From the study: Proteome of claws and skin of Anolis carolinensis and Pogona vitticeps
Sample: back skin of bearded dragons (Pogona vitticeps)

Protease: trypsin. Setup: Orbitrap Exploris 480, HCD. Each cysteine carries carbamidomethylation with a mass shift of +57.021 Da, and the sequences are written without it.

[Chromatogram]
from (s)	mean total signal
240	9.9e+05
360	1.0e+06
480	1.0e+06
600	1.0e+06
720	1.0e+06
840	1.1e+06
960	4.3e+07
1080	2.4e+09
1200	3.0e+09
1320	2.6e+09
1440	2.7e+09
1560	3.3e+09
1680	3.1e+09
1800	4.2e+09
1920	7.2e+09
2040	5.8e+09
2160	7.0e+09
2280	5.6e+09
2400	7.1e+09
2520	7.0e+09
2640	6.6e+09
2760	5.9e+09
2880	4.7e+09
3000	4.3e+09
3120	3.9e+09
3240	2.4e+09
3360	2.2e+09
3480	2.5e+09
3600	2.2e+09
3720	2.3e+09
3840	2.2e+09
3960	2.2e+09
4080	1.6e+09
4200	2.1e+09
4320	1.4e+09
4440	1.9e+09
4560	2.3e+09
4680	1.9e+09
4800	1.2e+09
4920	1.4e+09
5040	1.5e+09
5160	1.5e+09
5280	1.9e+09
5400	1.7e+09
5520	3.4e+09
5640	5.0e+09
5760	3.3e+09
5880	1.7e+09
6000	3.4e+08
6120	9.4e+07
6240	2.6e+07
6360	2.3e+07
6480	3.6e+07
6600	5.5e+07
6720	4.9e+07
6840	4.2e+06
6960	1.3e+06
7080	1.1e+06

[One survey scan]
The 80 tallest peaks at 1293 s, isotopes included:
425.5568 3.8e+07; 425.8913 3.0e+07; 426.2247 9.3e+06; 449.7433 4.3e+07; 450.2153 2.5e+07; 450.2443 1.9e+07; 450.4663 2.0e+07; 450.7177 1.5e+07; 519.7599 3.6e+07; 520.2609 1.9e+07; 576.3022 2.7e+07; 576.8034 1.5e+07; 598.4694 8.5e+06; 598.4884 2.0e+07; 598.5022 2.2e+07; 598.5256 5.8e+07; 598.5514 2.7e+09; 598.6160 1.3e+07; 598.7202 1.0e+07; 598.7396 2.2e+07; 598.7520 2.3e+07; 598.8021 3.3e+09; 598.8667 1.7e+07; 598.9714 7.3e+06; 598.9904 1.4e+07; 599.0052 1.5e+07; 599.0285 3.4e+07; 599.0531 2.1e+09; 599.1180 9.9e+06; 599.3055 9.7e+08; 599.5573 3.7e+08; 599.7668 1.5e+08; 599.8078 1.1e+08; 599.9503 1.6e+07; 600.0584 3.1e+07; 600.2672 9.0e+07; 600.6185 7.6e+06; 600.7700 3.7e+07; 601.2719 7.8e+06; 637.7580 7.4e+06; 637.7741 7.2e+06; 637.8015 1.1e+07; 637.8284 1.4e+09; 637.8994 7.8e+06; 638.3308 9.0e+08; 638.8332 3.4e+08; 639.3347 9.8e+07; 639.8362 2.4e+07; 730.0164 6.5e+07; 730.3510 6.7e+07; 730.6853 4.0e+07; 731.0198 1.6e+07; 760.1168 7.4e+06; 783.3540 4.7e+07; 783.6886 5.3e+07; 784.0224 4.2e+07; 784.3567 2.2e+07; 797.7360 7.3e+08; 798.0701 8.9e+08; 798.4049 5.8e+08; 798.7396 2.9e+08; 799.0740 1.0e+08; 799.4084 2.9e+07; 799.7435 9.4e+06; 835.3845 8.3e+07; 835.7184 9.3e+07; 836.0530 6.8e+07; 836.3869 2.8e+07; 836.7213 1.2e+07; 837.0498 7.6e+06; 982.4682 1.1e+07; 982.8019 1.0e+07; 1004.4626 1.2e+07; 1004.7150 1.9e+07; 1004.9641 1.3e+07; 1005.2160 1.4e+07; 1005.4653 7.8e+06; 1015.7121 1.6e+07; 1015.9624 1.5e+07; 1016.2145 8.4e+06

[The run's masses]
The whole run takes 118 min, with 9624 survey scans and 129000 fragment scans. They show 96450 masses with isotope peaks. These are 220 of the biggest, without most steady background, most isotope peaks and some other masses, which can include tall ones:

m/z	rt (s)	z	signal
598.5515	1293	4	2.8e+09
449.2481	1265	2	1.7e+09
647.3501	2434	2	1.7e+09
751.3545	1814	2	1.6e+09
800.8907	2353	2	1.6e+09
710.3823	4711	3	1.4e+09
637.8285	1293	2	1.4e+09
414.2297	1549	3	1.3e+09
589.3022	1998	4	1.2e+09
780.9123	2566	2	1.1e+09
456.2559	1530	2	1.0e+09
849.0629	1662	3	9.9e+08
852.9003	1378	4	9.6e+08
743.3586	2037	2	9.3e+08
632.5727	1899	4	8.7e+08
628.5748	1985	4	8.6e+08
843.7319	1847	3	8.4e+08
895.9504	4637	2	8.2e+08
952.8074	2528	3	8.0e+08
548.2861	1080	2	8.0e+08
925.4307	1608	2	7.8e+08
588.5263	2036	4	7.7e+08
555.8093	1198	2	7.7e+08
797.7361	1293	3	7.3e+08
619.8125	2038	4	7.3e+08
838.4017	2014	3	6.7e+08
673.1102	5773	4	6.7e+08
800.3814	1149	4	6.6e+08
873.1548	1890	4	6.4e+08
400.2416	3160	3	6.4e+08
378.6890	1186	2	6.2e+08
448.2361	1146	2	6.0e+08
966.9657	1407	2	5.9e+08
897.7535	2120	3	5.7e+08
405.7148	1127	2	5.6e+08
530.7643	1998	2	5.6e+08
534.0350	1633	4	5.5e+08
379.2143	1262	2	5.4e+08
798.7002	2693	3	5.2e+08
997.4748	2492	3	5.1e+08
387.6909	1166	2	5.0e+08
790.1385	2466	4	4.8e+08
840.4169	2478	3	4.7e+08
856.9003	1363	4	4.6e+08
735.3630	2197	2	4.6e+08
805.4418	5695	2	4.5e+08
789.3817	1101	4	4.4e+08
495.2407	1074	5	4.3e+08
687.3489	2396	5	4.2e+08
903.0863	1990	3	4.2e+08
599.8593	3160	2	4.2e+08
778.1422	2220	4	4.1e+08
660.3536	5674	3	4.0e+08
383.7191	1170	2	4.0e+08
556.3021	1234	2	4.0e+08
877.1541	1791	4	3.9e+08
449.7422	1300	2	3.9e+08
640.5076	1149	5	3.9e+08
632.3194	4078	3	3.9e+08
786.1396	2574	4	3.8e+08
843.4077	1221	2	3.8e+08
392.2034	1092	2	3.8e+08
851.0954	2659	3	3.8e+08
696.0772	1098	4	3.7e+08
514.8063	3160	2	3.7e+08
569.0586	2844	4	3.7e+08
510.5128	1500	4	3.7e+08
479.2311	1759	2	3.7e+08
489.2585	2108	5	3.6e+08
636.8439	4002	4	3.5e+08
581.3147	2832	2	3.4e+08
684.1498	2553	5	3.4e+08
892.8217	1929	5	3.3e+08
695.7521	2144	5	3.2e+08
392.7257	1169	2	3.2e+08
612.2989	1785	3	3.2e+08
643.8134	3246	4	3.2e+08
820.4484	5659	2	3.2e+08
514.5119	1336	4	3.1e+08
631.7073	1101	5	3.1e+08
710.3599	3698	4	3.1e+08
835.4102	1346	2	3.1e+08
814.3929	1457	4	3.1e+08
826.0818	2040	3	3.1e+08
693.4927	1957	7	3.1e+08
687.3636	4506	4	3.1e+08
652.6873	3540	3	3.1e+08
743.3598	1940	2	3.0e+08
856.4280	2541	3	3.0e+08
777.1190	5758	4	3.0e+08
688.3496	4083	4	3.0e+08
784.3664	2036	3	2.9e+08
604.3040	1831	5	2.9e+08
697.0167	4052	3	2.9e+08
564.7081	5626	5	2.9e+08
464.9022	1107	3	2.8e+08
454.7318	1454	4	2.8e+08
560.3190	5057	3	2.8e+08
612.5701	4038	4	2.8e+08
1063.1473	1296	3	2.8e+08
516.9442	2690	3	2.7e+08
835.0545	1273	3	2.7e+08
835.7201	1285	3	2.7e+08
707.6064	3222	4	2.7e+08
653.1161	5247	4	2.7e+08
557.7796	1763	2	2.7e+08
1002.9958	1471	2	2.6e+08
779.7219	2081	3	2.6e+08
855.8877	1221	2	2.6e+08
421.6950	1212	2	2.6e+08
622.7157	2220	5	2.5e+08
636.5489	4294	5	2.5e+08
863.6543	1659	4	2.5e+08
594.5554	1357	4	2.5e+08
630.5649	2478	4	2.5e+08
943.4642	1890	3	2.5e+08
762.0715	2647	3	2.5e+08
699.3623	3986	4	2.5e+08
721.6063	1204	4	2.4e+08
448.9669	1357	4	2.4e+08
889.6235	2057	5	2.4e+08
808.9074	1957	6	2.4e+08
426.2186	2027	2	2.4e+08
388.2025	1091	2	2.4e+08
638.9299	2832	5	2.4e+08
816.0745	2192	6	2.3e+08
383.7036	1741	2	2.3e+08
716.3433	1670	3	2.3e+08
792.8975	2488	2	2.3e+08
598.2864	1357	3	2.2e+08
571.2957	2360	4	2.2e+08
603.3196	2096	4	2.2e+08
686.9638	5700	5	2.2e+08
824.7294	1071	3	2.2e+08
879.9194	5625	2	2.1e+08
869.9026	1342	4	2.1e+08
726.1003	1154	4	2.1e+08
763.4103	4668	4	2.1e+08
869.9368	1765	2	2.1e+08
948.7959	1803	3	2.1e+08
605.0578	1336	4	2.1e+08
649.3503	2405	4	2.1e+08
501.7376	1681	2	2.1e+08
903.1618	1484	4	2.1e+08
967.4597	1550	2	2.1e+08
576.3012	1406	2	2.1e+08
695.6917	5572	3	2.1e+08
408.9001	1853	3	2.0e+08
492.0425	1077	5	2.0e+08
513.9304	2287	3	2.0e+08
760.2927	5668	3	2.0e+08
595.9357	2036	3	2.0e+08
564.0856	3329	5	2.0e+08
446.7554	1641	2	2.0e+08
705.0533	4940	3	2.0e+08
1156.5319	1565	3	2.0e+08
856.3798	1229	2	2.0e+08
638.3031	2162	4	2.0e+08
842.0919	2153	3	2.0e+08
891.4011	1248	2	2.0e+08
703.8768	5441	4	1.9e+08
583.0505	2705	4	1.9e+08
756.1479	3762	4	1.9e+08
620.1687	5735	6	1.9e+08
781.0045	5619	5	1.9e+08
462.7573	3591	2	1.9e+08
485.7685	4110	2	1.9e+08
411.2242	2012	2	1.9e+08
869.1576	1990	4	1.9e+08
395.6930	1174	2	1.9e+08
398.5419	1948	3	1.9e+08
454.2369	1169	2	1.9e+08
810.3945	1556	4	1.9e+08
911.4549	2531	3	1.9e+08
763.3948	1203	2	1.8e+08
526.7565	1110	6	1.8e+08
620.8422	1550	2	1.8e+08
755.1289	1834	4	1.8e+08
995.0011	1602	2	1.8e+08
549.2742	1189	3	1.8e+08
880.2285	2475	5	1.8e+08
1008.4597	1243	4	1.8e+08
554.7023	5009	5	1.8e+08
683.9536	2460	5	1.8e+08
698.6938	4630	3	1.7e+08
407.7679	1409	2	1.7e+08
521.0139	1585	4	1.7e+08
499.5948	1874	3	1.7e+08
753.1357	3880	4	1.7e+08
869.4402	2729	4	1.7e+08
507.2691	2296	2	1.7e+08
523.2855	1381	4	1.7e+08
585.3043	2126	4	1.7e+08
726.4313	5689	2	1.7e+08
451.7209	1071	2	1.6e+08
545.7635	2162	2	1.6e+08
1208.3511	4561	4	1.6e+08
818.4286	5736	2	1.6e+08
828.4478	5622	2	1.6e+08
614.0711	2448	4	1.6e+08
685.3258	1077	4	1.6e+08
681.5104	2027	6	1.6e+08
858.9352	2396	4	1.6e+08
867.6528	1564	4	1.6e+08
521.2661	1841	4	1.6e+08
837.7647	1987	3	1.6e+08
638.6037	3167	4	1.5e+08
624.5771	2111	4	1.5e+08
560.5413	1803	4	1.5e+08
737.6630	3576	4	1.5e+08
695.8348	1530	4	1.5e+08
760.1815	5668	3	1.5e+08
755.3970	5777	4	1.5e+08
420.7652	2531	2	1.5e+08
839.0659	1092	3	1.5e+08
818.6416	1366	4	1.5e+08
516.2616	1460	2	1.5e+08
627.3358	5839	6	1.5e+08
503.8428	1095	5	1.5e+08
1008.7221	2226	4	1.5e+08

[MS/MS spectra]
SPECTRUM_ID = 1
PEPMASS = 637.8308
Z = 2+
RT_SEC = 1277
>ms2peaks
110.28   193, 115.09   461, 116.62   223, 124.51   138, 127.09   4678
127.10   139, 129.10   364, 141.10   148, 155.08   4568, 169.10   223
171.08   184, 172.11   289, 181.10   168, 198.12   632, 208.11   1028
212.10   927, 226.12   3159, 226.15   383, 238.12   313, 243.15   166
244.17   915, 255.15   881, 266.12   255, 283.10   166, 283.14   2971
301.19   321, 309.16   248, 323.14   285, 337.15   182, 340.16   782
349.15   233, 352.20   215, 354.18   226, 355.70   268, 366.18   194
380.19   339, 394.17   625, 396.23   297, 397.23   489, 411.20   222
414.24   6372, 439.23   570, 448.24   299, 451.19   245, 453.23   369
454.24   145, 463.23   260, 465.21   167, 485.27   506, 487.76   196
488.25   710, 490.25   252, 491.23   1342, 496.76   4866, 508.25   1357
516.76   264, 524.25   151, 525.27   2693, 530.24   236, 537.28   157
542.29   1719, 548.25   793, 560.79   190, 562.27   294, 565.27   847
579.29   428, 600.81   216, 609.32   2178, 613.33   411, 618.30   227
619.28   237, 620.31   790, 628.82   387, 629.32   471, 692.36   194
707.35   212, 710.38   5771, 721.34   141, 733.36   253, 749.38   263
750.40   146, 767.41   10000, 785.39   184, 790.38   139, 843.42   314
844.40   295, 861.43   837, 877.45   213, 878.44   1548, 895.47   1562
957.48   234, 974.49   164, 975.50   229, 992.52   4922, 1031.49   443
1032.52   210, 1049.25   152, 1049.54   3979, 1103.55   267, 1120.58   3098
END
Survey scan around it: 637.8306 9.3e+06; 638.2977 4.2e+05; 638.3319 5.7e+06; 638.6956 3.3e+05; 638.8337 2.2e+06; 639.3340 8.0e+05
Best match: GPAGPQGPSGAPGPK
Probability: 0.99
Could also be: -
Source protein: Collagen type I alpha 1 chain (COL1A1, G1KDW3, Anolis carolinensis)
Peak annotations: {"127.09": "a2", "129.10": "y1-H2O", "141.10": "internal PA-CO", "155.08": "b2", "169.10": "internal PA", "198.12": "a3", "208.11": "b3-H2O", "226.12": "b3", "226.15": "y2-H2O", "244.17": "y2", "255.15": "a4", "283.14": "b4", "301.19": "y3", "340.16": "internal GPQG", "352.20": "a5", "354.18": "internal AGPQ", "355.70": "y8^2", "380.19": "b5", "439.23": "y10-H2O^2", "448.24": "y10^2", "487.76": "y11-H2O^2", "488.25": "y11-NH3^2", "490.25": "b6-H2O", "491.23": "b6-NH3", "496.76": "y11^2", "508.25": "b6", "516.76": "y12-NH3^2", "524.25": "internal PQGPSG", "525.27": "y12^2", "537.28": "a7", "548.25": "b7-NH3", "560.79": "y13^2", "565.27": "b7", "600.81": "y14-NH3^2", "609.32": "y14^2", "613.33": "y7", "628.82": "precursor-H2O^2", "629.32": "precursor-NH3^2", "710.38": "y8", "767.41": "y9", "877.45": "y10-H2O", "878.44": "y10-NH3", "895.47": "y10", "975.50": "y11-NH3", "992.52": "y11", "1031.49": "b13", "1032.52": "y12-NH3", "1049.54": "y12", "1103.55": "y13-NH3", "1120.58": "y13"}

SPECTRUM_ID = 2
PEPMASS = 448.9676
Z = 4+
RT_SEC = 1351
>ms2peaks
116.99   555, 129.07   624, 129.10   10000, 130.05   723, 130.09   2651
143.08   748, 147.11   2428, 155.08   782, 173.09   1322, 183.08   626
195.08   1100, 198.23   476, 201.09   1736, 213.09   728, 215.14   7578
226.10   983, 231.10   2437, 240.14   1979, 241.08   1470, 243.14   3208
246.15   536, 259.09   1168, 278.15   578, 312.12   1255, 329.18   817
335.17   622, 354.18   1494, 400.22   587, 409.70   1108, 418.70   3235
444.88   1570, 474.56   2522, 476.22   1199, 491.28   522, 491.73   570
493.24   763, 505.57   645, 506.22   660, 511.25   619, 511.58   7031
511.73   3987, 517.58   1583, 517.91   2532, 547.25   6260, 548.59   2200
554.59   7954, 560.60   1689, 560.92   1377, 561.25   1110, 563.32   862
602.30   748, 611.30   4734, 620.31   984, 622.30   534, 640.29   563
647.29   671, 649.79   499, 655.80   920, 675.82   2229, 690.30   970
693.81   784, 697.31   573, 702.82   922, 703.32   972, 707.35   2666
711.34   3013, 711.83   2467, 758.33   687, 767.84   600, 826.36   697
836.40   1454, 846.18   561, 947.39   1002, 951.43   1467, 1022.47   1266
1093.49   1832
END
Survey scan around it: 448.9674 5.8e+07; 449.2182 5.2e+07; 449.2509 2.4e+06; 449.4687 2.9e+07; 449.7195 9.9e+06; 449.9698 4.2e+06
Best match: LEEAEKAADESERGMK
Probability: 0.99
Could also be: -
Source protein: Tropomyosin alpha-1 chain isoform X22 (TPM1, A0ABM5EYB5)
Peak annotations: {"129.10": "y1-H2O", "130.09": "y1-NH3", "143.08": "internal AA", "147.11": "y1", "173.09": "internal EA-CO", "183.08": "internal EA-H2O", "201.09": "internal EA", "215.14": "a2", "231.10": "internal EE-CO", "241.08": "internal EE-H2O", "243.14": "b2", "246.15": "y4^2", "259.09": "internal EE", "278.15": "y2", "329.18": "internal AEK", "335.17": "y3", "354.18": "y6^2", "400.22": "internal AEKA", "409.70": "y7-H2O^2", "418.70": "y7^2", "474.56": "y13^3", "476.22": "y8^2", "491.28": "y4", "511.73": "y9^2", "517.58": "y14^3", "517.91": "y14^3 isotope", "547.25": "y10^2", "560.60": "y15^3", "602.30": "y11-H2O^2", "611.30": "y11^2", "620.31": "y5", "675.82": "y12^2", "702.82": "y13-NH3^2", "703.32": "y13-NH3^2 isotope", "707.35": "y6", "711.34": "y13^2", "836.40": "y7", "951.43": "y8", "1022.47": "y9", "1093.49": "y10"}

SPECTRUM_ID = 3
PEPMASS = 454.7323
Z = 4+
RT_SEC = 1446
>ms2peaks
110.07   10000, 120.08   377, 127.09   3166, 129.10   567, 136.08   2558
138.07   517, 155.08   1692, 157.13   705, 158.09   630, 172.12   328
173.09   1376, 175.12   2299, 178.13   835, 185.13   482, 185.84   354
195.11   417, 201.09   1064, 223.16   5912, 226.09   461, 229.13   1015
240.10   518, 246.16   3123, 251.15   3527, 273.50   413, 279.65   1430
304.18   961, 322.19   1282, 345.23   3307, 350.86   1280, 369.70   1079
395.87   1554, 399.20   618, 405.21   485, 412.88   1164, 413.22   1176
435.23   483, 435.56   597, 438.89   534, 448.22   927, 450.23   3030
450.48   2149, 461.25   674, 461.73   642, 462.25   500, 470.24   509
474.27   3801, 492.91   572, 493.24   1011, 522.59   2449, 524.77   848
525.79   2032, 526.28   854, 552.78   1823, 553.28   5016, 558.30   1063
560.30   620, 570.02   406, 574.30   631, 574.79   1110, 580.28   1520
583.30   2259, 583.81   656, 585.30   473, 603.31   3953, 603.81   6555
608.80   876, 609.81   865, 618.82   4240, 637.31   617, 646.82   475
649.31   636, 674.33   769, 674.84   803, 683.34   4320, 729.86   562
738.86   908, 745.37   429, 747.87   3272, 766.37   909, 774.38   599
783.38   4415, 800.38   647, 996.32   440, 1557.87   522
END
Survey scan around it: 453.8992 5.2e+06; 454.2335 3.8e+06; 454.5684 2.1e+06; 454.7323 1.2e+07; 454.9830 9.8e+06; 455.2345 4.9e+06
Best match: HIAEEADRKYEEVAR
Probability: 0.99
Could also be: -
Source protein: Tropomyosin beta chain isoform X4 (TPM2, A0ABM5FUX8)
Peak annotations: {"110.07": "H immonium", "136.08": "Y immonium", "157.13": "internal IA-CO", "158.09": "y1-NH3", "173.09": "internal AE-CO", "175.12": "y1", "185.13": "internal IA", "201.09": "internal AE", "223.16": "a2", "229.13": "y2-NH3", "246.16": "y2", "251.15": "b2", "304.18": "b3-H2O", "322.19": "b3", "345.23": "y3", "350.86": "y8^3", "405.21": "b10^3", "412.88": "y10^3", "413.22": "y10^3 isotope", "448.22": "b11^3", "450.23": "precursor-H2O^4", "450.48": "precursor-NH3^4", "461.73": "b8^2", "474.27": "y4", "522.59": "y13^3", "525.79": "y8^2", "574.30": "y9-H2O^2", "574.79": "y9-NH3^2", "580.28": "b5", "583.30": "y9^2", "585.30": "y5-H2O", "603.31": "y5", "609.81": "y10-H2O^2", "618.82": "y10^2", "674.33": "y11-H2O^2", "674.84": "y11-NH3^2", "683.34": "y11^2", "738.86": "y12-H2O^2", "747.87": "y12^2", "766.37": "y6", "774.38": "y13-H2O^2", "783.38": "y13^2"}

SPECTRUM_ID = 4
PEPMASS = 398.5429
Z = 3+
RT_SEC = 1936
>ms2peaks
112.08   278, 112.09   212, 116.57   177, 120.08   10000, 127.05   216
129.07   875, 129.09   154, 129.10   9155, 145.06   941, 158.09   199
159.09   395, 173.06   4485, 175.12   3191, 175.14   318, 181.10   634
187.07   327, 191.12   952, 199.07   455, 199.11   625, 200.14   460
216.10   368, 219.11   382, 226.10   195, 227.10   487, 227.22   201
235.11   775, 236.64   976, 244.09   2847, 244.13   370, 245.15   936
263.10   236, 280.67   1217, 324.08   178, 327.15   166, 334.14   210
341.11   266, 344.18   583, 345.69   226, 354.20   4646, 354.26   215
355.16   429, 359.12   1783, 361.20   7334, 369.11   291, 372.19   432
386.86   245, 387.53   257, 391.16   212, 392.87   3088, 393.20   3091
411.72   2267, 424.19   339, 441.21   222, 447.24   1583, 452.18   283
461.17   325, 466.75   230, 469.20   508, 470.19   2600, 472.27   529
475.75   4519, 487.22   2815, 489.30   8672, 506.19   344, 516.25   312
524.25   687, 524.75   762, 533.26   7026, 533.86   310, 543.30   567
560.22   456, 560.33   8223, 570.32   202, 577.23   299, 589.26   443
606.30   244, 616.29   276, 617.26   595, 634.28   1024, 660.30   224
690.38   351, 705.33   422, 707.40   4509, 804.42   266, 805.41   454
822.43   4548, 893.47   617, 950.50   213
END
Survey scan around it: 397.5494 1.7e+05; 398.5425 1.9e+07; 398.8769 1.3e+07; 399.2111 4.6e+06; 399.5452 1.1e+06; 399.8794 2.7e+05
Best match: KDGADFAKWR
Probability: 0.99
Could also be: -
Source protein: Fructose-bisphosphate aldolase (ALDOA, A0A6J0U140)
Peak annotations: {"112.09": "R-NH3 immonium", "120.08": "F immonium", "129.07": "internal GA", "145.06": "internal DG-CO", "158.09": "y1-NH3", "159.09": "W immonium", "173.06": "internal DG", "175.12": "y1", "187.07": "internal AD", "191.12": "internal FA-CO", "200.14": "internal AK", "219.11": "internal FA", "227.10": "b2-NH3", "235.11": "b5-H2O^2", "236.64": "y3-NH3^2", "244.09": "internal DGA", "245.15": "y3^2", "263.10": "internal DF", "280.67": "y4^2", "334.14": "internal ADF", "344.18": "y2-NH3", "345.69": "y5-NH3^2", "354.20": "y5^2", "355.16": "b4-NH3", "359.12": "internal DGAD", "361.20": "y2", "372.19": "b4", "391.16": "internal GADF", "392.87": "precursor-NH3^3", "393.20": "precursor-NH3^3 isotope", "411.72": "y6^2", "447.24": "y7^2", "466.75": "y8-H2O^2", "469.20": "b5-H2O", "470.19": "b5-NH3", "472.27": "y3-NH3", "475.75": "y8^2", "487.22": "b5", "489.30": "y3", "524.25": "y9-H2O^2", "524.75": "y9-H2O^2 isotope", "533.26": "y9^2", "543.30": "y4-NH3", "560.33": "y4", "617.26": "b6-NH3", "634.28": "b6", "690.38": "y5-NH3", "705.33": "b7", "707.40": "y5", "804.42": "y6-H2O", "805.41": "y6-NH3", "822.43": "y6", "893.47": "y7", "950.50": "y8"}

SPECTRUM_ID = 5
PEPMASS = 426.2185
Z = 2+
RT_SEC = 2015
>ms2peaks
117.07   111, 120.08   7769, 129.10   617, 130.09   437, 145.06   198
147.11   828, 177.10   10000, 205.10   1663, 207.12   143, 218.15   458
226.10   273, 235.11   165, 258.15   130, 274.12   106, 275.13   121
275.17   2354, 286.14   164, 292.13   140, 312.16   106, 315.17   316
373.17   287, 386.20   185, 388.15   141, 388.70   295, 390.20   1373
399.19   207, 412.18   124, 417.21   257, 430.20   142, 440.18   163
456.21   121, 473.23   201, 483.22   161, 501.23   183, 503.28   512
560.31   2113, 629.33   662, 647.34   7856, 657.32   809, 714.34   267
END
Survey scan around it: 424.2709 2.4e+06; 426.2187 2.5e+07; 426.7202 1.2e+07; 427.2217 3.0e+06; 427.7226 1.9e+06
Best match: GFSGLDGAK
Probability: 0.99
Could also be: -
Source protein: Collagen alpha-1(I) chain isoform X1 (COL1A1, A0A6J0TM70)
Peak annotations: {"117.07": "internal SG-CO", "120.08": "F immonium", "129.10": "y1-H2O", "130.09": "y1-NH3", "145.06": "internal SG", "147.11": "y1", "177.10": "a2", "205.10": "b2", "207.12": "internal FS-CO", "218.15": "y2", "235.11": "internal FS", "258.15": "y3-NH3", "274.12": "b3-H2O", "275.17": "y3", "286.14": "internal GLD", "292.13": "b3", "315.17": "y7-H2O^2", "373.17": "y4-NH3", "388.70": "y8-H2O^2", "390.20": "y4", "417.21": "precursor-H2O^2", "503.28": "y5", "560.31": "y6", "629.33": "y7-H2O", "647.34": "y7"}

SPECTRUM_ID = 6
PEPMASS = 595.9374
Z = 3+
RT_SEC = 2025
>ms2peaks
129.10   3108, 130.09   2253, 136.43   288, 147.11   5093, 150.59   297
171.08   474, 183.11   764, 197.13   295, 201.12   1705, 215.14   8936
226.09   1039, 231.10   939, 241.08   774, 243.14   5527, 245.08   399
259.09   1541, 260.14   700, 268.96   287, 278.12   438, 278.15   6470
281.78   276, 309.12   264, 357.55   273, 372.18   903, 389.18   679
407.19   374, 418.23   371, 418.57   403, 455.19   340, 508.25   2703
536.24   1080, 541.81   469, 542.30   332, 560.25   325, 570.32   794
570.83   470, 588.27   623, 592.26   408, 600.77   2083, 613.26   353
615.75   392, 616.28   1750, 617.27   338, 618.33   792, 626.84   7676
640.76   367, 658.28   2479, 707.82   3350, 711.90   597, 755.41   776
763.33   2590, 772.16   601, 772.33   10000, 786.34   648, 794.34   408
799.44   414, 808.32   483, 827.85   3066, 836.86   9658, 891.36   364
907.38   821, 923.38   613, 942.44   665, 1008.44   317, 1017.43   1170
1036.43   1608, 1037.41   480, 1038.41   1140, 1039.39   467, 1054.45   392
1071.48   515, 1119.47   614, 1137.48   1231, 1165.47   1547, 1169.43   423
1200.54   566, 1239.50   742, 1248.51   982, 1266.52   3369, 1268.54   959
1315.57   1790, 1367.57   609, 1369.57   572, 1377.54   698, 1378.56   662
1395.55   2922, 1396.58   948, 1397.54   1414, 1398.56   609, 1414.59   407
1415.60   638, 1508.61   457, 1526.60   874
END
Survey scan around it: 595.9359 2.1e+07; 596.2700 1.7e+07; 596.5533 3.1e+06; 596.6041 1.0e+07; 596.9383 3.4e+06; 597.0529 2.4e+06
Best match: IEEVDEERYDTEMK
Probability: 0.99
Could also be: -
Source protein: Troponin I, fast skeletal muscle (TNNI2, A0ABM5F8N1)
Peak annotations: {"129.10": "y1-H2O", "130.09": "y1-NH3", "147.11": "y1", "215.14": "a2", "231.10": "internal TE", "241.08": "internal EE-H2O", "243.14": "b2", "245.08": "internal DE", "259.09": "internal EE", "260.14": "y2-H2O", "278.15": "y2", "372.18": "b3", "389.18": "y3-H2O", "407.19": "y3", "508.25": "y4", "536.24": "y8^2", "592.26": "y9-NH3^2", "600.77": "y9^2", "658.28": "y10^2", "707.82": "y11^2", "763.33": "y12-H2O^2", "772.33": "y12^2", "786.34": "y6", "827.85": "y13-H2O^2", "836.86": "y13^2", "942.44": "y7", "1054.45": "y8-NH3", "1071.48": "y8", "1200.54": "y9", "1315.57": "y10"}

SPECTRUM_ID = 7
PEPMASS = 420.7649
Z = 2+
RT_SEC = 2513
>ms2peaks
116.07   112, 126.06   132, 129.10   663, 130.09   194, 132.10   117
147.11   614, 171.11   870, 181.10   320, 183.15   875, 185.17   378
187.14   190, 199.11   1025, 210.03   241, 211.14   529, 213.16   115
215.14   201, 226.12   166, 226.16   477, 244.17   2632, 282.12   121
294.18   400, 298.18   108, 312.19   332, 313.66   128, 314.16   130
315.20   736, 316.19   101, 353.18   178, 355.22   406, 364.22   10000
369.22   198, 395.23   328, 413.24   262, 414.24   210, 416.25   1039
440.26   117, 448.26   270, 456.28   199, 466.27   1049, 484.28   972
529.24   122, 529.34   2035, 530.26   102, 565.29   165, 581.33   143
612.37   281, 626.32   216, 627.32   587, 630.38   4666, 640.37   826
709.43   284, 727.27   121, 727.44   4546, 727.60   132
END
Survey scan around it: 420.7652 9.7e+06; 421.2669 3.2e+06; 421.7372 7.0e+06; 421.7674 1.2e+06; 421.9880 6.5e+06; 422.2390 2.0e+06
Best match: IPTLTAPK
Probability: 0.99
Could also be: -
Source protein: Troponin T, fast skeletal muscle (TNNT3, A0ABM5FL80)
Peak annotations: {"129.10": "y1-H2O", "130.09": "y1-NH3", "147.11": "y1", "171.11": "internal PT-CO", "181.10": "internal PT-H2O", "183.15": "a2", "187.14": "internal TL-CO", "199.11": "internal PT", "211.14": "b2", "215.14": "internal TL", "226.16": "y2-H2O", "244.17": "y2", "294.18": "b3-H2O", "298.18": "y3-NH3", "312.19": "b3", "315.20": "y3", "316.19": "internal TLT", "355.22": "y7-H2O^2", "364.22": "y7^2", "416.25": "y4", "484.28": "internal PTLTA", "529.34": "y5", "581.33": "internal PTLTAP", "612.37": "y6-H2O", "630.38": "y6", "709.43": "y7-H2O", "727.44": "y7"}

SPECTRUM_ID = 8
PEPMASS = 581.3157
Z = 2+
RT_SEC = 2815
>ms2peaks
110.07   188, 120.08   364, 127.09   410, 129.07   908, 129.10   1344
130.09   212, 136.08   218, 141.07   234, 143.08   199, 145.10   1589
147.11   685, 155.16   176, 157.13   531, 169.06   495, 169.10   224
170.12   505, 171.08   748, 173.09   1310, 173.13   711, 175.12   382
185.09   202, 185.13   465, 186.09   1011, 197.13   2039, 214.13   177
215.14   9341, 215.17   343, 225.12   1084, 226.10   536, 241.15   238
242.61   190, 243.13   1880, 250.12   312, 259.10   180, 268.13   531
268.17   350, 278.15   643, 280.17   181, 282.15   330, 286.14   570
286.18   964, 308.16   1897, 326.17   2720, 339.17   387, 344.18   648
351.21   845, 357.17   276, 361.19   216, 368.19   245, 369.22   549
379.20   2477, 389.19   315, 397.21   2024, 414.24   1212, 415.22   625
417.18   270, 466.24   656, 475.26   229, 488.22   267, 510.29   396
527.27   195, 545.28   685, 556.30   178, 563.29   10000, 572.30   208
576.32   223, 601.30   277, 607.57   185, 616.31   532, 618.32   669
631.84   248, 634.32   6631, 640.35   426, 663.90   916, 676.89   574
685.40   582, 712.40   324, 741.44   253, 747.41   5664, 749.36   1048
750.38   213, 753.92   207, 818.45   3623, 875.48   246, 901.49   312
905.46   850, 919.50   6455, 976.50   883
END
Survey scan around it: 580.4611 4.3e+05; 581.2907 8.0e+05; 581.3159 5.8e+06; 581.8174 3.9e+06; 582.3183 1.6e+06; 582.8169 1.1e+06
Best match: EITALAPSTMK
Probability: 0.99
Could also be: -
Source protein: Actin, alpha skeletal muscle (ACTA1, A0A6J0T852)
Peak annotations: {"129.10": "y1-H2O", "130.09": "y1-NH3", "145.10": "internal TA-CO", "147.11": "y1", "157.13": "internal AL-CO", "169.10": "internal AP", "173.09": "internal TA", "185.09": "internal PS", "185.13": "internal AL", "215.14": "a2", "225.12": "b2-H2O", "243.13": "b2", "268.13": "internal PST-H2O", "268.17": "internal ITA-H2O", "278.15": "y2", "282.15": "y5^2", "286.14": "internal PST", "286.18": "internal ITA", "326.17": "b3-H2O", "344.18": "b3", "361.19": "y3-H2O", "369.22": "internal LAPS", "379.20": "y3", "397.21": "b4-H2O", "415.22": "b4", "417.18": "internal PSTM", "466.24": "y4", "510.29": "b5-H2O", "545.28": "y5-H2O", "563.29": "y5", "616.31": "y6-H2O", "634.32": "y6", "747.41": "y7", "818.45": "y8", "901.49": "y9-H2O", "919.50": "y9"}

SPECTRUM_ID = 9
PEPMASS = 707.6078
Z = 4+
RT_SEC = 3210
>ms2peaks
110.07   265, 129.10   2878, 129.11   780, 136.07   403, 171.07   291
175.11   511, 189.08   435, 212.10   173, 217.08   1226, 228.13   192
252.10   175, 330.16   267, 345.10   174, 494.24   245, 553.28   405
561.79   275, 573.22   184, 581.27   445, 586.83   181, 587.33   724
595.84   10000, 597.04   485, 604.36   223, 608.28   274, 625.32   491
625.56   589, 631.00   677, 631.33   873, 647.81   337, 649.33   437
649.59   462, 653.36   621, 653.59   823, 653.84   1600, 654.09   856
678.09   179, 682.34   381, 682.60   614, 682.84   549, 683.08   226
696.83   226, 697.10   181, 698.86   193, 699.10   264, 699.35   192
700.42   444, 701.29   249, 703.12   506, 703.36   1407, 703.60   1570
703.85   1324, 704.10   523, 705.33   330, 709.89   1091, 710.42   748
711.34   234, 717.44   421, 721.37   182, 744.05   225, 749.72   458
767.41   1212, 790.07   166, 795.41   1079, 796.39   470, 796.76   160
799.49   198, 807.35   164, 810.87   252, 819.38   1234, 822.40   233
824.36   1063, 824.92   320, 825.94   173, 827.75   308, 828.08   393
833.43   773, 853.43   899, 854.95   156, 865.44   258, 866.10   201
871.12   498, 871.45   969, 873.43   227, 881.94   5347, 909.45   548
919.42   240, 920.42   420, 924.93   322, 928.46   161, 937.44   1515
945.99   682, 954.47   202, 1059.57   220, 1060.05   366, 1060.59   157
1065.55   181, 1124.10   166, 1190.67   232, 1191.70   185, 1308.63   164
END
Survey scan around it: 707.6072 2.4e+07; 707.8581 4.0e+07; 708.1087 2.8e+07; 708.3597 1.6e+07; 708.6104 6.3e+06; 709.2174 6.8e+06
Best match: TDLNHENLKGGDDLDPNYVLSSRVR
Probability: 0.99
Could also be: -
Source protein: Creatine kinase M-type (CKM, A0A6J0T6F6)
Peak annotations: {"494.24": "internal LNHE", "553.28": "b10-NH3^2", "561.79": "b10^2", "581.27": "b5", "586.83": "y10-H2O^2", "587.33": "y5-NH3", "595.84": "y10^2", "604.36": "y5", "625.32": "y22^4", "631.00": "y17^3", "631.33": "y17^3 isotope", "647.81": "b12^2", "653.36": "y11^2", "653.59": "y23^4", "653.84": "y23^4 isotope", "682.34": "y24^4", "682.60": "y24^4 isotope", "682.84": "y24^4 2nd isotope", "700.42": "y6-NH3", "703.12": "precursor-H2O^4", "703.36": "precursor-NH3^4", "703.60": "precursor-NH3^4 isotope", "703.85": "precursor-NH3^4 2nd isotope", "704.10": "precursor-NH3^4 3rd isotope", "705.33": "b13^2", "709.89": "y12^2", "717.44": "y6", "749.72": "y20^3", "767.41": "y13^2", "795.41": "y21^3", "799.49": "y7-NH3", "810.87": "b15-NH3^2", "819.38": "b15^2", "824.36": "b7", "824.92": "y14^2", "833.43": "y22^3", "853.43": "y15^2", "871.12": "y23^3", "871.45": "y23^3 isotope", "873.43": "y16-NH3^2", "881.94": "y16^2", "909.45": "y24^3", "919.42": "b8-H2O", "920.42": "b8-NH3", "924.93": "b17^2", "937.44": "b8", "945.99": "y17^2", "1059.57": "y19^2", "1065.55": "b9", "1190.67": "y10"}

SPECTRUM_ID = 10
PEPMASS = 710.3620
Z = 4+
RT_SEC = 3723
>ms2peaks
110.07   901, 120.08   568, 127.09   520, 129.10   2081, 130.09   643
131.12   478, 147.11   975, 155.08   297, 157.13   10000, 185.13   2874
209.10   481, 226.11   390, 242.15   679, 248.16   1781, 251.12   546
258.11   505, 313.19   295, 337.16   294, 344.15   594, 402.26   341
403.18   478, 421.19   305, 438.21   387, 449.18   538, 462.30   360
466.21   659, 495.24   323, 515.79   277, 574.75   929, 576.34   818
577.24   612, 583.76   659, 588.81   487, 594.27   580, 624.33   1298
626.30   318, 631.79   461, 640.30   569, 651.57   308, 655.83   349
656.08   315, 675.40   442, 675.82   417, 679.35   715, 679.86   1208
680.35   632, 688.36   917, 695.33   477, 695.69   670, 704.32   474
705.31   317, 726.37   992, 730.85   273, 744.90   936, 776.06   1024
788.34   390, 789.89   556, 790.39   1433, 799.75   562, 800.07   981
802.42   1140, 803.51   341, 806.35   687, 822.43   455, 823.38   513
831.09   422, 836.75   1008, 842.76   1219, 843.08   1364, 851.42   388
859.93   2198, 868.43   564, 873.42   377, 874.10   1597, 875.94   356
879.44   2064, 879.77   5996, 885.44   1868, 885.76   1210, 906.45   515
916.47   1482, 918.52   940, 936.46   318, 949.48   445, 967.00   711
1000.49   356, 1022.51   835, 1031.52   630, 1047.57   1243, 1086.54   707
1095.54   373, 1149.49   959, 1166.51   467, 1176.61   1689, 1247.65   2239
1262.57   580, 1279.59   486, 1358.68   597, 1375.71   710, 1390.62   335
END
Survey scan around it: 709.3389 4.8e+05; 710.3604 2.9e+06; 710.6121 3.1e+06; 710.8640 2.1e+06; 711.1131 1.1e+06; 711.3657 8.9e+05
Best match: ALQEAHQQTLDDLQAEEDKVNTLTK
Probability: 0.99
Could also be: -
Source protein: Myosin-4-like (LOC110075058, A0ABM5FMB9)
Peak annotations: {"110.07": "H immonium", "129.10": "y1-H2O", "130.09": "y1-NH3", "147.11": "y1", "157.13": "a2", "185.13": "b2", "209.10": "internal AH", "242.15": "internal LQ", "248.16": "y2", "258.11": "internal QE", "313.19": "b3", "344.15": "internal LDD", "402.26": "y7^2", "462.30": "y4", "466.21": "internal QEAH", "495.24": "b9-H2O^2", "576.34": "y5", "588.81": "y10^2", "624.33": "y11^2", "675.40": "y6", "675.82": "b12^2", "679.35": "y12-H2O^2", "688.36": "y12^2", "744.90": "y13^2", "776.06": "y20^3", "802.42": "y14^2", "803.51": "y7", "842.76": "y22^3", "851.42": "y15-NH3^2", "859.93": "y15^2", "885.44": "y23^3", "906.45": "b8", "916.47": "y16^2", "918.52": "y8", "967.00": "y17^2", "1022.51": "y18-NH3^2", "1047.57": "y9", "1086.54": "y19-NH3^2", "1176.61": "y10", "1247.65": "y11", "1358.68": "y12-NH3", "1375.71": "y12"}

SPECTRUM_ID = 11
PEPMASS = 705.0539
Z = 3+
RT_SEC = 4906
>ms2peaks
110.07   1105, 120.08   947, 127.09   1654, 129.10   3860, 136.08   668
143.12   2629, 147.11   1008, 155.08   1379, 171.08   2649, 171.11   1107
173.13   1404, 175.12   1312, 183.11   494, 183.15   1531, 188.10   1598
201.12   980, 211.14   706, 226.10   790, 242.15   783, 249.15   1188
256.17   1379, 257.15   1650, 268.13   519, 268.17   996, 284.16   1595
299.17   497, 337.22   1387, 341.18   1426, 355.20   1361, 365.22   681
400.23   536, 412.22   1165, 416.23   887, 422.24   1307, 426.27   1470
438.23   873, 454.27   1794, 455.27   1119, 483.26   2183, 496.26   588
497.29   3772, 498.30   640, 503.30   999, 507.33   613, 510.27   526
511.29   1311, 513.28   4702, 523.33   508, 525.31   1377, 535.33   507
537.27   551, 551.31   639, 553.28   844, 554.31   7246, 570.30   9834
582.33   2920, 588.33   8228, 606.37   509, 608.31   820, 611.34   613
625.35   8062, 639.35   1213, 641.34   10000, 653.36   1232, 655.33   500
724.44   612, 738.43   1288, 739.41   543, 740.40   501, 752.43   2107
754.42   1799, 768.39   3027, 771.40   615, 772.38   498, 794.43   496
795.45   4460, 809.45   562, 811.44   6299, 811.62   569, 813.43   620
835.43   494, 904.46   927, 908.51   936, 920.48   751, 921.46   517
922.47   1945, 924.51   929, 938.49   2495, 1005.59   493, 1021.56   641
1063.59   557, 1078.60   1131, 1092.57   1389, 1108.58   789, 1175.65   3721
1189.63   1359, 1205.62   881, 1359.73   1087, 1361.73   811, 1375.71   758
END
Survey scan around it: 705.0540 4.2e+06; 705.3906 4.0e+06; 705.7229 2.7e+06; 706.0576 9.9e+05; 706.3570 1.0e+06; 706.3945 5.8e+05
Best match: GLP[Oxidation]GIAGAVGEPGPLGIAGPP[Oxidation]GAR
Probability: 0.70
Could also be: -
Source protein: Collagen alpha-2(I) chain (COL1A2, A0ABM5GML4), if the peptide is right
Peak annotations: {"127.09": "internal PG-CO", "143.12": "a2", "155.08": "internal PG", "171.08": "internal P[Oxidation]G", "171.11": "b2", "175.12": "y1", "183.15": "internal PL-CO", "211.14": "internal PL", "242.15": "internal GIA", "256.17": "a3", "257.15": "y5^2", "268.13": "internal GPP[Oxidation]", "268.17": "internal GPL", "284.16": "b3", "299.17": "internal GIAG", "341.18": "b4", "355.20": "internal P[Oxidation]GIA", "365.22": "internal PGPL", "412.22": "internal P[Oxidation]GIAG", "416.23": "y4", "422.24": "internal PGPLG", "426.27": "a5", "454.27": "b5", "483.26": "internal P[Oxidation]GIAGA", "496.26": "y5-NH3", "511.29": "y11^2", "513.28": "y5", "525.31": "b6", "535.33": "internal PGPLGI", "553.28": "y6-NH3", "570.30": "y6", "582.33": "b7", "588.33": "y13^2", "641.34": "y7", "653.36": "b8", "724.44": "a9", "752.43": "b9", "754.42": "y8", "794.43": "y9-NH3", "809.45": "b10", "811.44": "y9", "920.48": "b11-H2O", "938.49": "b11", "1078.60": "y12", "1092.57": "b13", "1175.65": "y13", "1189.63": "b14", "1359.73": "b16", "1361.73": "y15"}

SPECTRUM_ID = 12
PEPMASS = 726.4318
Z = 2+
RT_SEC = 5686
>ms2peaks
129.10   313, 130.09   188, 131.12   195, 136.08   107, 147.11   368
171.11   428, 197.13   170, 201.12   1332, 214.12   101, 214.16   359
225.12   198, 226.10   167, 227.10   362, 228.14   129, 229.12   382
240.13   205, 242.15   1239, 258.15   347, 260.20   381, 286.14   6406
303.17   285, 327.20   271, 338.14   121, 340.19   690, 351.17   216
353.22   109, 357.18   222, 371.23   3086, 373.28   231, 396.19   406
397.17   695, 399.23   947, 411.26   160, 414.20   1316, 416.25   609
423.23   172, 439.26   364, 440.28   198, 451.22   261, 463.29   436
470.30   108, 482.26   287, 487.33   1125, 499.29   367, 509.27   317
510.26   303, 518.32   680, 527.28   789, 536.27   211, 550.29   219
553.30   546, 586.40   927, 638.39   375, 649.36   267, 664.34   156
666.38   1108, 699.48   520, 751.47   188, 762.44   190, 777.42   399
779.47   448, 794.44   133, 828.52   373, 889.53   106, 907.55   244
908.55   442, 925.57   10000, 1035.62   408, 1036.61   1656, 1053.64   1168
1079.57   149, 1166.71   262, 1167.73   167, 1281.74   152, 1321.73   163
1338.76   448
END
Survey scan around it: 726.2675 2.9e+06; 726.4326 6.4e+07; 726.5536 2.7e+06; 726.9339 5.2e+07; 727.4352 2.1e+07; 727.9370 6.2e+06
Best match: IGDIQPEIVNLLK
Probability: 0.99
Could also be: -
Source protein: Collagen alpha-3(VI) chain isoform X2 (COL6A3, A0A6J0UD58)
Peak annotations: {"129.10": "y1-H2O", "130.09": "y1-NH3", "147.11": "y1", "171.11": "b2", "201.12": "internal DI-CO", "214.12": "internal VN", "214.16": "internal IQ-CO", "227.10": "internal PE", "228.14": "internal NL", "229.12": "internal DI", "242.15": "internal IQ", "258.15": "a3", "260.20": "y2", "286.14": "b3", "327.20": "internal IVN", "340.19": "internal PEI", "357.18": "internal DIQ", "371.23": "a4", "373.28": "y3", "399.23": "b4", "414.20": "internal GDIQ", "439.26": "internal PEIV", "463.29": "y8^2", "470.30": "y4-NH3", "487.33": "y4", "499.29": "a5", "509.27": "b5-H2O", "510.26": "b5-NH3", "518.32": "y9-H2O^2", "527.28": "b5", "586.40": "y5", "666.38": "internal PEIVNL", "699.48": "y6", "828.52": "y7", "908.55": "y8-NH3", "925.57": "y8", "1035.62": "y9-H2O", "1036.61": "y9-NH3", "1053.64": "y9", "1079.57": "b10", "1166.71": "y10", "1281.74": "y11", "1321.73": "y12-NH3", "1338.76": "y12"}

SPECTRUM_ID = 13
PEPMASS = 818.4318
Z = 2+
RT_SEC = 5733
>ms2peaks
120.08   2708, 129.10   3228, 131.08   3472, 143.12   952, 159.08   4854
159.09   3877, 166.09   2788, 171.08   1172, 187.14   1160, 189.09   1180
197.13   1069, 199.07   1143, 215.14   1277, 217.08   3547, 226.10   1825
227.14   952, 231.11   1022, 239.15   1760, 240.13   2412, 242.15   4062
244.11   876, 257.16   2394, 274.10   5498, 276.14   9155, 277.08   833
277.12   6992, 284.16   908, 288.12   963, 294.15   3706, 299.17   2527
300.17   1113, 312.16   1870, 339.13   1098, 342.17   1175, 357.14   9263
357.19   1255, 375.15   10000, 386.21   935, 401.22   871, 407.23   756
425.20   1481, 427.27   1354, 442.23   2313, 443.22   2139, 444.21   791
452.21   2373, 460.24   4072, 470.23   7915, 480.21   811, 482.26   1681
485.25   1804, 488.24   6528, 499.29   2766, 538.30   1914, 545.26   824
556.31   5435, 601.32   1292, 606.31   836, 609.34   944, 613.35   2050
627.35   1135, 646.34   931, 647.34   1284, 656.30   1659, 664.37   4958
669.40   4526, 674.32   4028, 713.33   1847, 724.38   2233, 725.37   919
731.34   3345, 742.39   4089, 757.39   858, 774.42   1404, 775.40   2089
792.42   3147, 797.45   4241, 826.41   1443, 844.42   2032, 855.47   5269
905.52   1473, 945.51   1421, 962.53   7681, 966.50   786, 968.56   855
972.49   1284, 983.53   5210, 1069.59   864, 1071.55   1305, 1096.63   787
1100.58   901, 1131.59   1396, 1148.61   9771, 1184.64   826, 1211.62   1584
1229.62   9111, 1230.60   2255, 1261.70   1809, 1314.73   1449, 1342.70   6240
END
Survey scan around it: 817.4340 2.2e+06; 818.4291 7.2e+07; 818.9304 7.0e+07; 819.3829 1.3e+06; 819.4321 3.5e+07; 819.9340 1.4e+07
Best match: SADTLWGIQKELQF
Probability: 0.90
Could also be: -
Source protein: L-lactate dehydrogenase (LOC110088549, A0A6J0V0Z8)
Peak annotations: {"120.08": "F immonium", "131.08": "a2", "159.08": "b2", "159.09": "W immonium", "166.09": "y1", "187.14": "internal TL-CO", "189.09": "internal DT-CO", "197.13": "internal TL-H2O", "199.07": "internal DT-H2O", "215.14": "internal TL", "217.08": "internal DT", "242.15": "internal IQ", "244.11": "internal WG", "257.16": "internal QK", "274.10": "b3", "276.14": "y2-H2O", "277.12": "y2-NH3", "288.12": "internal ADT", "294.15": "y2", "299.17": "internal GIQ", "300.17": "internal LW", "357.14": "b4-H2O", "357.19": "internal LWG", "375.15": "b4", "386.21": "internal QKE", "407.23": "y3", "427.27": "internal GIQK", "460.24": "a5", "470.23": "b5-H2O", "485.25": "internal WGIQ", "488.24": "b5", "499.29": "internal IQKE", "606.31": "b11-H2O^2", "647.34": "y5-NH3", "656.30": "b6-H2O", "664.37": "y5", "674.32": "b6", "713.33": "b7-H2O", "731.34": "b7", "774.42": "y6-H2O", "775.40": "y6-NH3", "792.42": "y6", "826.41": "b8-H2O", "844.42": "b8", "905.52": "y7", "945.51": "y8-NH3", "962.53": "y8", "972.49": "b9", "1100.58": "b10", "1131.59": "y9-NH3", "1148.61": "y9", "1211.62": "b11-H2O", "1229.62": "b11", "1261.70": "y10", "1342.70": "b12"}

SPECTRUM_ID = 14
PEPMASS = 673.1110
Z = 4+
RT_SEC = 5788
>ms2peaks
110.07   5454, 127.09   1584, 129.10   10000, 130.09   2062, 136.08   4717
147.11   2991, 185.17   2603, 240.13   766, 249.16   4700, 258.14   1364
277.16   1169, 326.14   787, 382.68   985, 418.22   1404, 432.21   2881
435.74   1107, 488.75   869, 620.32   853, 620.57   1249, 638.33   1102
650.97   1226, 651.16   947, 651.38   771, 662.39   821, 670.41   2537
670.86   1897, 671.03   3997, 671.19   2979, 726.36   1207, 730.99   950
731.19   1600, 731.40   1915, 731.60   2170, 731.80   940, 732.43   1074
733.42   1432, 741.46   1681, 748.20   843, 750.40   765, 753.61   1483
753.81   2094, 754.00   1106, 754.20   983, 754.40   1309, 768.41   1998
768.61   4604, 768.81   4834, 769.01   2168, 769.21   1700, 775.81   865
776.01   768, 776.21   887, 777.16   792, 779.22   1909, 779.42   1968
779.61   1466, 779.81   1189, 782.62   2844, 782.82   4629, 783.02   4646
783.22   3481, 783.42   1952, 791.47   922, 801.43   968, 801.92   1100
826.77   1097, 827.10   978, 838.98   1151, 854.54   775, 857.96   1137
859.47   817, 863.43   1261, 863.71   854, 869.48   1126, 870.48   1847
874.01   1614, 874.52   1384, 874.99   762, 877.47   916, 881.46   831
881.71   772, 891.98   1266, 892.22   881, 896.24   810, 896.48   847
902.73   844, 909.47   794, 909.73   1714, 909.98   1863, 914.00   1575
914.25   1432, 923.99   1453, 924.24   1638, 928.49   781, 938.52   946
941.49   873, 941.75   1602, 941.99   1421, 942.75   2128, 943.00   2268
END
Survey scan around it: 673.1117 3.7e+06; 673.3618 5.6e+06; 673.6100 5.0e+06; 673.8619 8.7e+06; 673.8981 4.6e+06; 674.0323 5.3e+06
Best match: VIHDNFHIIEGLMTTVHAITATQK
Probability: 0.90
Could also be: -
Source protein: Glyceraldehyde-3-phosphate dehydrogenase (GAPDH, A0A6J0UNX2)
Peak annotations: {"110.07": "H immonium", "129.10": "y1-H2O", "130.09": "y1-NH3", "147.11": "y1", "185.17": "a2", "258.14": "y2-NH3", "432.21": "b7^2", "488.75": "b8^2", "638.33": "b11^2", "726.36": "b6", "732.43": "y7"}

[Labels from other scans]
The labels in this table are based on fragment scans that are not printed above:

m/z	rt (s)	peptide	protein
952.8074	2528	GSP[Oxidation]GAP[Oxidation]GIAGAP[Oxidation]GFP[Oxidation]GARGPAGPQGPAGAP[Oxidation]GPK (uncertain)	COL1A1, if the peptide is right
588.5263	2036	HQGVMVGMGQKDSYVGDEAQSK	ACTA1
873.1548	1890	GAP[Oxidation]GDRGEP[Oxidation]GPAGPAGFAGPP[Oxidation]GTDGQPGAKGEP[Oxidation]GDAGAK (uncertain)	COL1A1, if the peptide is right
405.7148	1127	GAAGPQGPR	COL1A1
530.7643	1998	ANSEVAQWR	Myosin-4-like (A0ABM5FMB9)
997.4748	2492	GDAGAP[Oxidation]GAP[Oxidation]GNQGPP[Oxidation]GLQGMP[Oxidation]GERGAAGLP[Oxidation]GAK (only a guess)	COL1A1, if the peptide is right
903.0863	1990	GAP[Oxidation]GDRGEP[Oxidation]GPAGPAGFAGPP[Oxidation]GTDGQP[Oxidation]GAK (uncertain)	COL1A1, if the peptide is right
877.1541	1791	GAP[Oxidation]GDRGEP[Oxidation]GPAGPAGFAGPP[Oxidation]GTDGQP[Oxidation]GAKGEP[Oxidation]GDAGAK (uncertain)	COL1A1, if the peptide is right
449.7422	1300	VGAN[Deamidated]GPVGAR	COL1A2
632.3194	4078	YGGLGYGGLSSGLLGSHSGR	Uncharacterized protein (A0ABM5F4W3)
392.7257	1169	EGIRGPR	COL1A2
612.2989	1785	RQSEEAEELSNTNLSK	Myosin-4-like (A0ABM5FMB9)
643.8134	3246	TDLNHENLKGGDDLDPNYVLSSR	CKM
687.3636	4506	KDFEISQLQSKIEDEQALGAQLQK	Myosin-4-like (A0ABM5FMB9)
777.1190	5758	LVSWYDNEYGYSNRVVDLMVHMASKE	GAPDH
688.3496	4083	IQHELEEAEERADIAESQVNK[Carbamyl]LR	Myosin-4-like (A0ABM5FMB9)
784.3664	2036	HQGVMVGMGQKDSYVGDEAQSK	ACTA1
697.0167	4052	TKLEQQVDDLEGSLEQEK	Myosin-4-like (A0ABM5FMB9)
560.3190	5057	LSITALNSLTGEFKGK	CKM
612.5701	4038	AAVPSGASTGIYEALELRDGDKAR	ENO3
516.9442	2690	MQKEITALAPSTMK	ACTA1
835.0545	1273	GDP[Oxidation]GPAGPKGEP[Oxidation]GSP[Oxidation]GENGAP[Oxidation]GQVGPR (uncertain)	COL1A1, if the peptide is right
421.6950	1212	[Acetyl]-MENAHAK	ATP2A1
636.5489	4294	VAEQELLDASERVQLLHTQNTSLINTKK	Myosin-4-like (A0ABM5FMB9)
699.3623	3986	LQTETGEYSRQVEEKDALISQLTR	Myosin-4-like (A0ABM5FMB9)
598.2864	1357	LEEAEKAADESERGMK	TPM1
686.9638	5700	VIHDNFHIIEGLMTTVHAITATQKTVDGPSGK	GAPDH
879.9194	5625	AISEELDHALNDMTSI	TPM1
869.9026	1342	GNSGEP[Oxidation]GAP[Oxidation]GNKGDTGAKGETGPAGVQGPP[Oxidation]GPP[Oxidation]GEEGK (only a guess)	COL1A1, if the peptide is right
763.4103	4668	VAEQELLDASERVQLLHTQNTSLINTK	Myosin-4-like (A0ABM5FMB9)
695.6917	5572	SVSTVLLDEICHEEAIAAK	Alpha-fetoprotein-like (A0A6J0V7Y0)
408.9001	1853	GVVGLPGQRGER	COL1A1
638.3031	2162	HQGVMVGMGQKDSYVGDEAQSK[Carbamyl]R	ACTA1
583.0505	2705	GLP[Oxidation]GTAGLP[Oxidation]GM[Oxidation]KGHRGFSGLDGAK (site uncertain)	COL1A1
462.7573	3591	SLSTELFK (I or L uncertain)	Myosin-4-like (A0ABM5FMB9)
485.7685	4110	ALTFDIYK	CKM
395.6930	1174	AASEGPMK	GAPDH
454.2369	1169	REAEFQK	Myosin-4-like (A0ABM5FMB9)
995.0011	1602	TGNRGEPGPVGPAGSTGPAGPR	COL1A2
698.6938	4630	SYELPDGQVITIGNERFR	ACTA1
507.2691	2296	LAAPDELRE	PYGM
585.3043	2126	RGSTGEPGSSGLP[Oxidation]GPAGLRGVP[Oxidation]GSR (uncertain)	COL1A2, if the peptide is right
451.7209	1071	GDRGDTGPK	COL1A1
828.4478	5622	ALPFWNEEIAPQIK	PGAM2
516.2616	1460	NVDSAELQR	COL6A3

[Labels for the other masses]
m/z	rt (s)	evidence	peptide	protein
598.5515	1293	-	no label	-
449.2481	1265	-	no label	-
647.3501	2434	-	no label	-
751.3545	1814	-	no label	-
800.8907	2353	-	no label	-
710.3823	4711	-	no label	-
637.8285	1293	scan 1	GPAGPQGPSGAPGPK	COL1A1
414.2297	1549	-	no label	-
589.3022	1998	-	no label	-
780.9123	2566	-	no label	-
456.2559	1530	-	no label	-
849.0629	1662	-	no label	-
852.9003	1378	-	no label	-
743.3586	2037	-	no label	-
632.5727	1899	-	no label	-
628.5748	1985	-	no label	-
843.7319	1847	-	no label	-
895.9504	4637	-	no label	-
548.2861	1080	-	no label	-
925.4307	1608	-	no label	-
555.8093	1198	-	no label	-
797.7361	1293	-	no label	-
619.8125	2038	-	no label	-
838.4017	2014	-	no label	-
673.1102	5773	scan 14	VIHDNFHIIEGLMTTVHAITATQK	GAPDH
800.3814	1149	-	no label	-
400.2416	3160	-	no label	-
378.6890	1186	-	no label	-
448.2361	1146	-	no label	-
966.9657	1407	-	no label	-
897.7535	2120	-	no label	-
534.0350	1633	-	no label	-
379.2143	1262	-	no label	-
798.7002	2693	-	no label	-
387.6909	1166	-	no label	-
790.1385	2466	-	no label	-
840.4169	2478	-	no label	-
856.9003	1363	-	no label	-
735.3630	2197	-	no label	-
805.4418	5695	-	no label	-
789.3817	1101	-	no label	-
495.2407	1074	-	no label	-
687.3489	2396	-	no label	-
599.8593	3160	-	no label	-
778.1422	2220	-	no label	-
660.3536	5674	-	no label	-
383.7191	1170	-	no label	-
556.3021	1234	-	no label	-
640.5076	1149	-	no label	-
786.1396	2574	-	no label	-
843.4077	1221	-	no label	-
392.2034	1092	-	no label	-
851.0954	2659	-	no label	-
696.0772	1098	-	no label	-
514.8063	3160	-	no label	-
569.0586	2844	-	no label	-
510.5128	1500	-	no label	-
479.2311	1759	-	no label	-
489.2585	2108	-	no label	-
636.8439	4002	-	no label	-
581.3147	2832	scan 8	EITALAPSTMK	ACTA1
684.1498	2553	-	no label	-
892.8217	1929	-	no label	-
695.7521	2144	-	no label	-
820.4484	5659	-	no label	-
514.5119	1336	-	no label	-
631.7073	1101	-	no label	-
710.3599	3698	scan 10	ALQEAHQQTLDDLQAEEDKVNTLTK	Myosin-4-like (A0ABM5FMB9)
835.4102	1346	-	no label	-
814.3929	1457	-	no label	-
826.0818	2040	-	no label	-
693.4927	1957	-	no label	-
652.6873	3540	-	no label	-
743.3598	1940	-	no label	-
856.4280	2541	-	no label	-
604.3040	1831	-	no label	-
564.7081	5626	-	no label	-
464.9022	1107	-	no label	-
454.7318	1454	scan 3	HIAEEADRKYEEVAR	TPM2
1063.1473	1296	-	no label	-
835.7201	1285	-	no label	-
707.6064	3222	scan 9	TDLNHENLKGGDDLDPNYVLSSRVR	CKM
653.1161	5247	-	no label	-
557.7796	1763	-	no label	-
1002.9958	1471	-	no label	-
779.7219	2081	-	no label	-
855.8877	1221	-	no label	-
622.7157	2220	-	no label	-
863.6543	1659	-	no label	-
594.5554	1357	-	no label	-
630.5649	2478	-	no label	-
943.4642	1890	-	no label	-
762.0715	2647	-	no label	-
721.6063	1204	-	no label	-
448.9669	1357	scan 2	LEEAEKAADESERGMK	TPM1
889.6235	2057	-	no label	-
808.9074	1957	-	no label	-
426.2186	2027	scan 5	GFSGLDGAK	COL1A1
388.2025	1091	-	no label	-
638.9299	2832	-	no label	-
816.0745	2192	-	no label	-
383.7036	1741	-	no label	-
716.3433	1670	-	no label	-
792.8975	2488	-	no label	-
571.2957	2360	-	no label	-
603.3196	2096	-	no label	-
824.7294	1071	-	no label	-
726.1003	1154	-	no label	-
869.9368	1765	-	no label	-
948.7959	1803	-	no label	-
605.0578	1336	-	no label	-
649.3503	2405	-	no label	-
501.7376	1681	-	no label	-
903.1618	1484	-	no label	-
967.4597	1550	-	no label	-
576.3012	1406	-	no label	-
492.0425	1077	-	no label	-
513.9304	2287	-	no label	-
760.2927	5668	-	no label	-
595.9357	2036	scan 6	IEEVDEERYDTEMK	TNNI2
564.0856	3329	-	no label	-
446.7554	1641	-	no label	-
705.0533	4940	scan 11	GLP[Oxidation]GIAGAVGEPGPLGIAGPP[Oxidation]GAR (uncertain)	COL1A2, if the peptide is right
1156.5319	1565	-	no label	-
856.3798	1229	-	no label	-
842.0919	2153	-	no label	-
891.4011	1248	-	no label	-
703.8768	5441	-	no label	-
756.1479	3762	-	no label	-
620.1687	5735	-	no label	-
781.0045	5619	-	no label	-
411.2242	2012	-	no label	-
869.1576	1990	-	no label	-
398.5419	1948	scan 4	KDGADFAKWR	ALDOA
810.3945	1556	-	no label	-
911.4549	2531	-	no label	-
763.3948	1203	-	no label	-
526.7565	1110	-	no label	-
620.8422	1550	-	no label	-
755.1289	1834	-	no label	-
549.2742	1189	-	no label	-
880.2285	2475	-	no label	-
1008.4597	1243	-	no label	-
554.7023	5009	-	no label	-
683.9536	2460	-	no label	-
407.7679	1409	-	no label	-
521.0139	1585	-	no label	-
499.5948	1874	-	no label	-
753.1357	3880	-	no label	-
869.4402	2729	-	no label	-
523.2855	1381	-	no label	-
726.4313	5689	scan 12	IGDIQPEIVNLLK	COL6A3
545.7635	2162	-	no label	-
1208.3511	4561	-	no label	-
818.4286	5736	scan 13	SADTLWGIQKELQF	L-lactate dehydrogenase (A0A6J0V0Z8)
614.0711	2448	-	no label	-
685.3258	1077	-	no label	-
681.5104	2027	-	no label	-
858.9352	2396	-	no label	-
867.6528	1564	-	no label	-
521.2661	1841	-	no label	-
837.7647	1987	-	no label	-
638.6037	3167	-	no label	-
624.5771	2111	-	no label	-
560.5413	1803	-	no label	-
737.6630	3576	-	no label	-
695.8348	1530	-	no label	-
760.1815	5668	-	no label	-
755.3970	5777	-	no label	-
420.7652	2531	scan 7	IPTLTAPK	TNNT3
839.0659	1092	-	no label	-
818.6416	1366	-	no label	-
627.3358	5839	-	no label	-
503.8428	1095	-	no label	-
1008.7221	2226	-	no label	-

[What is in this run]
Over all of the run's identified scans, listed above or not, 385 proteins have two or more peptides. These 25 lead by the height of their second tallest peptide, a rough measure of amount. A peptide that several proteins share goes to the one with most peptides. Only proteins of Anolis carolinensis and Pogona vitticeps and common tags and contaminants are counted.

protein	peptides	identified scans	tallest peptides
Actin, alpha skeletal muscle (ACTA1, A0A6J0T852)	58	289	2.6e+09 7.7e+08 4.2e+08
Collagen alpha-1(I) chain isoform X1 (COL1A1, A0A6J0TM70)	98	223	8.0e+08 6.4e+08 5.6e+08
Myosin-4-like (LOC110075058, A0ABM5FMB9)	439	1013	5.6e+08 4.7e+08 3.2e+08
Collagen alpha-2(I) chain (COL1A2, A0ABM5GML4)	75	162	3.9e+08 3.2e+08 2.0e+08
Glyceraldehyde-3-phosphate dehydrogenase (GAPDH, A0A6J0UNX2)	36	112	6.7e+08 3.0e+08 2.2e+08
Creatine kinase M-type (CKM, A0A6J0T6F6)	65	214	3.2e+08 2.8e+08 2.7e+08
Tropomyosin alpha-1 chain isoform X22 (TPM1, A0ABM5EYB5)	55	111	5.1e+08 2.4e+08 2.1e+08
Beta-enolase (ENO3, A0ABM5EJR9)	84	208	2.8e+08 1.9e+08 9.8e+07
Fructose-bisphosphate aldolase (ALDOA, A0A6J0U140)	58	147	9.6e+08 1.9e+08 1.4e+08
Collagen alpha-3(VI) chain isoform X2 (COL6A3, A0A6J0UD58)	132	209	1.7e+08 1.5e+08 3.9e+07
Alpha-1,4 glucan phosphorylase (PYGM, A0A6J0UG01)	41	63	1.7e+08 1.2e+08 2.3e+07
Tropomyosin beta chain isoform X4 (TPM2, A0ABM5FUX8)	31	57	2.8e+08 1.0e+08 8.4e+07
Troponin T, fast skeletal muscle (TNNT3, A0ABM5FL80)	30	45	1.5e+08 9.0e+07 6.6e+07
Calcium-transporting ATPase (ATP2A1, A0ABM5GSL3)	52	85	2.6e+08 8.3e+07 4.5e+07
Troponin I, fast skeletal muscle (TNNI2, A0ABM5F8N1)	24	50	2.0e+08 7.7e+07 6.2e+07
Phosphoglycerate mutase (PGAM2, A0A6J0UGJ9)	28	57	1.6e+08 7.0e+07 6.8e+07
L-lactate dehydrogenase (LOC110088549, A0A6J0V0Z8)	23	40	1.6e+08 6.6e+07 3.0e+07
Parvalbumin (PVALB, A0A6J0T480)	11	18	6.6e+07 6.0e+07 9.7e+06
Keratin, type II cytoskeletal 6A-like (LOC110090296, A0A6J0VBD4)	41	52	1.5e+08 5.9e+07 4.9e+07
Alpha-fetoprotein-like (LOC110089918, A0A6J0V7Y0)	46	89	2.1e+08 5.4e+07 5.2e+07
Triosephosphate isomerase (TPI1, A0A6J0UKQ9)	26	52	7.8e+07 5.1e+07 4.8e+07
Alpha-actinin-3 (ACTN3, A0A6J0V847)	63	113	9.2e+07 5.0e+07 2.7e+07
Uncharacterized protein (LOC140702845, A0ABM5F4W3)	7	13	3.9e+08 4.9e+07 6.1e+06
Keratin, type I cytoskeletal 19-like (LOC110074850, A0ABM5GRU0)	27	55	5.0e+07 4.5e+07 2.7e+07
Collagen alpha-2(VI) chain isoform X1 (COL6A2, A0A6J0VF06)	29	52	9.0e+07 4.5e+07 3.2e+07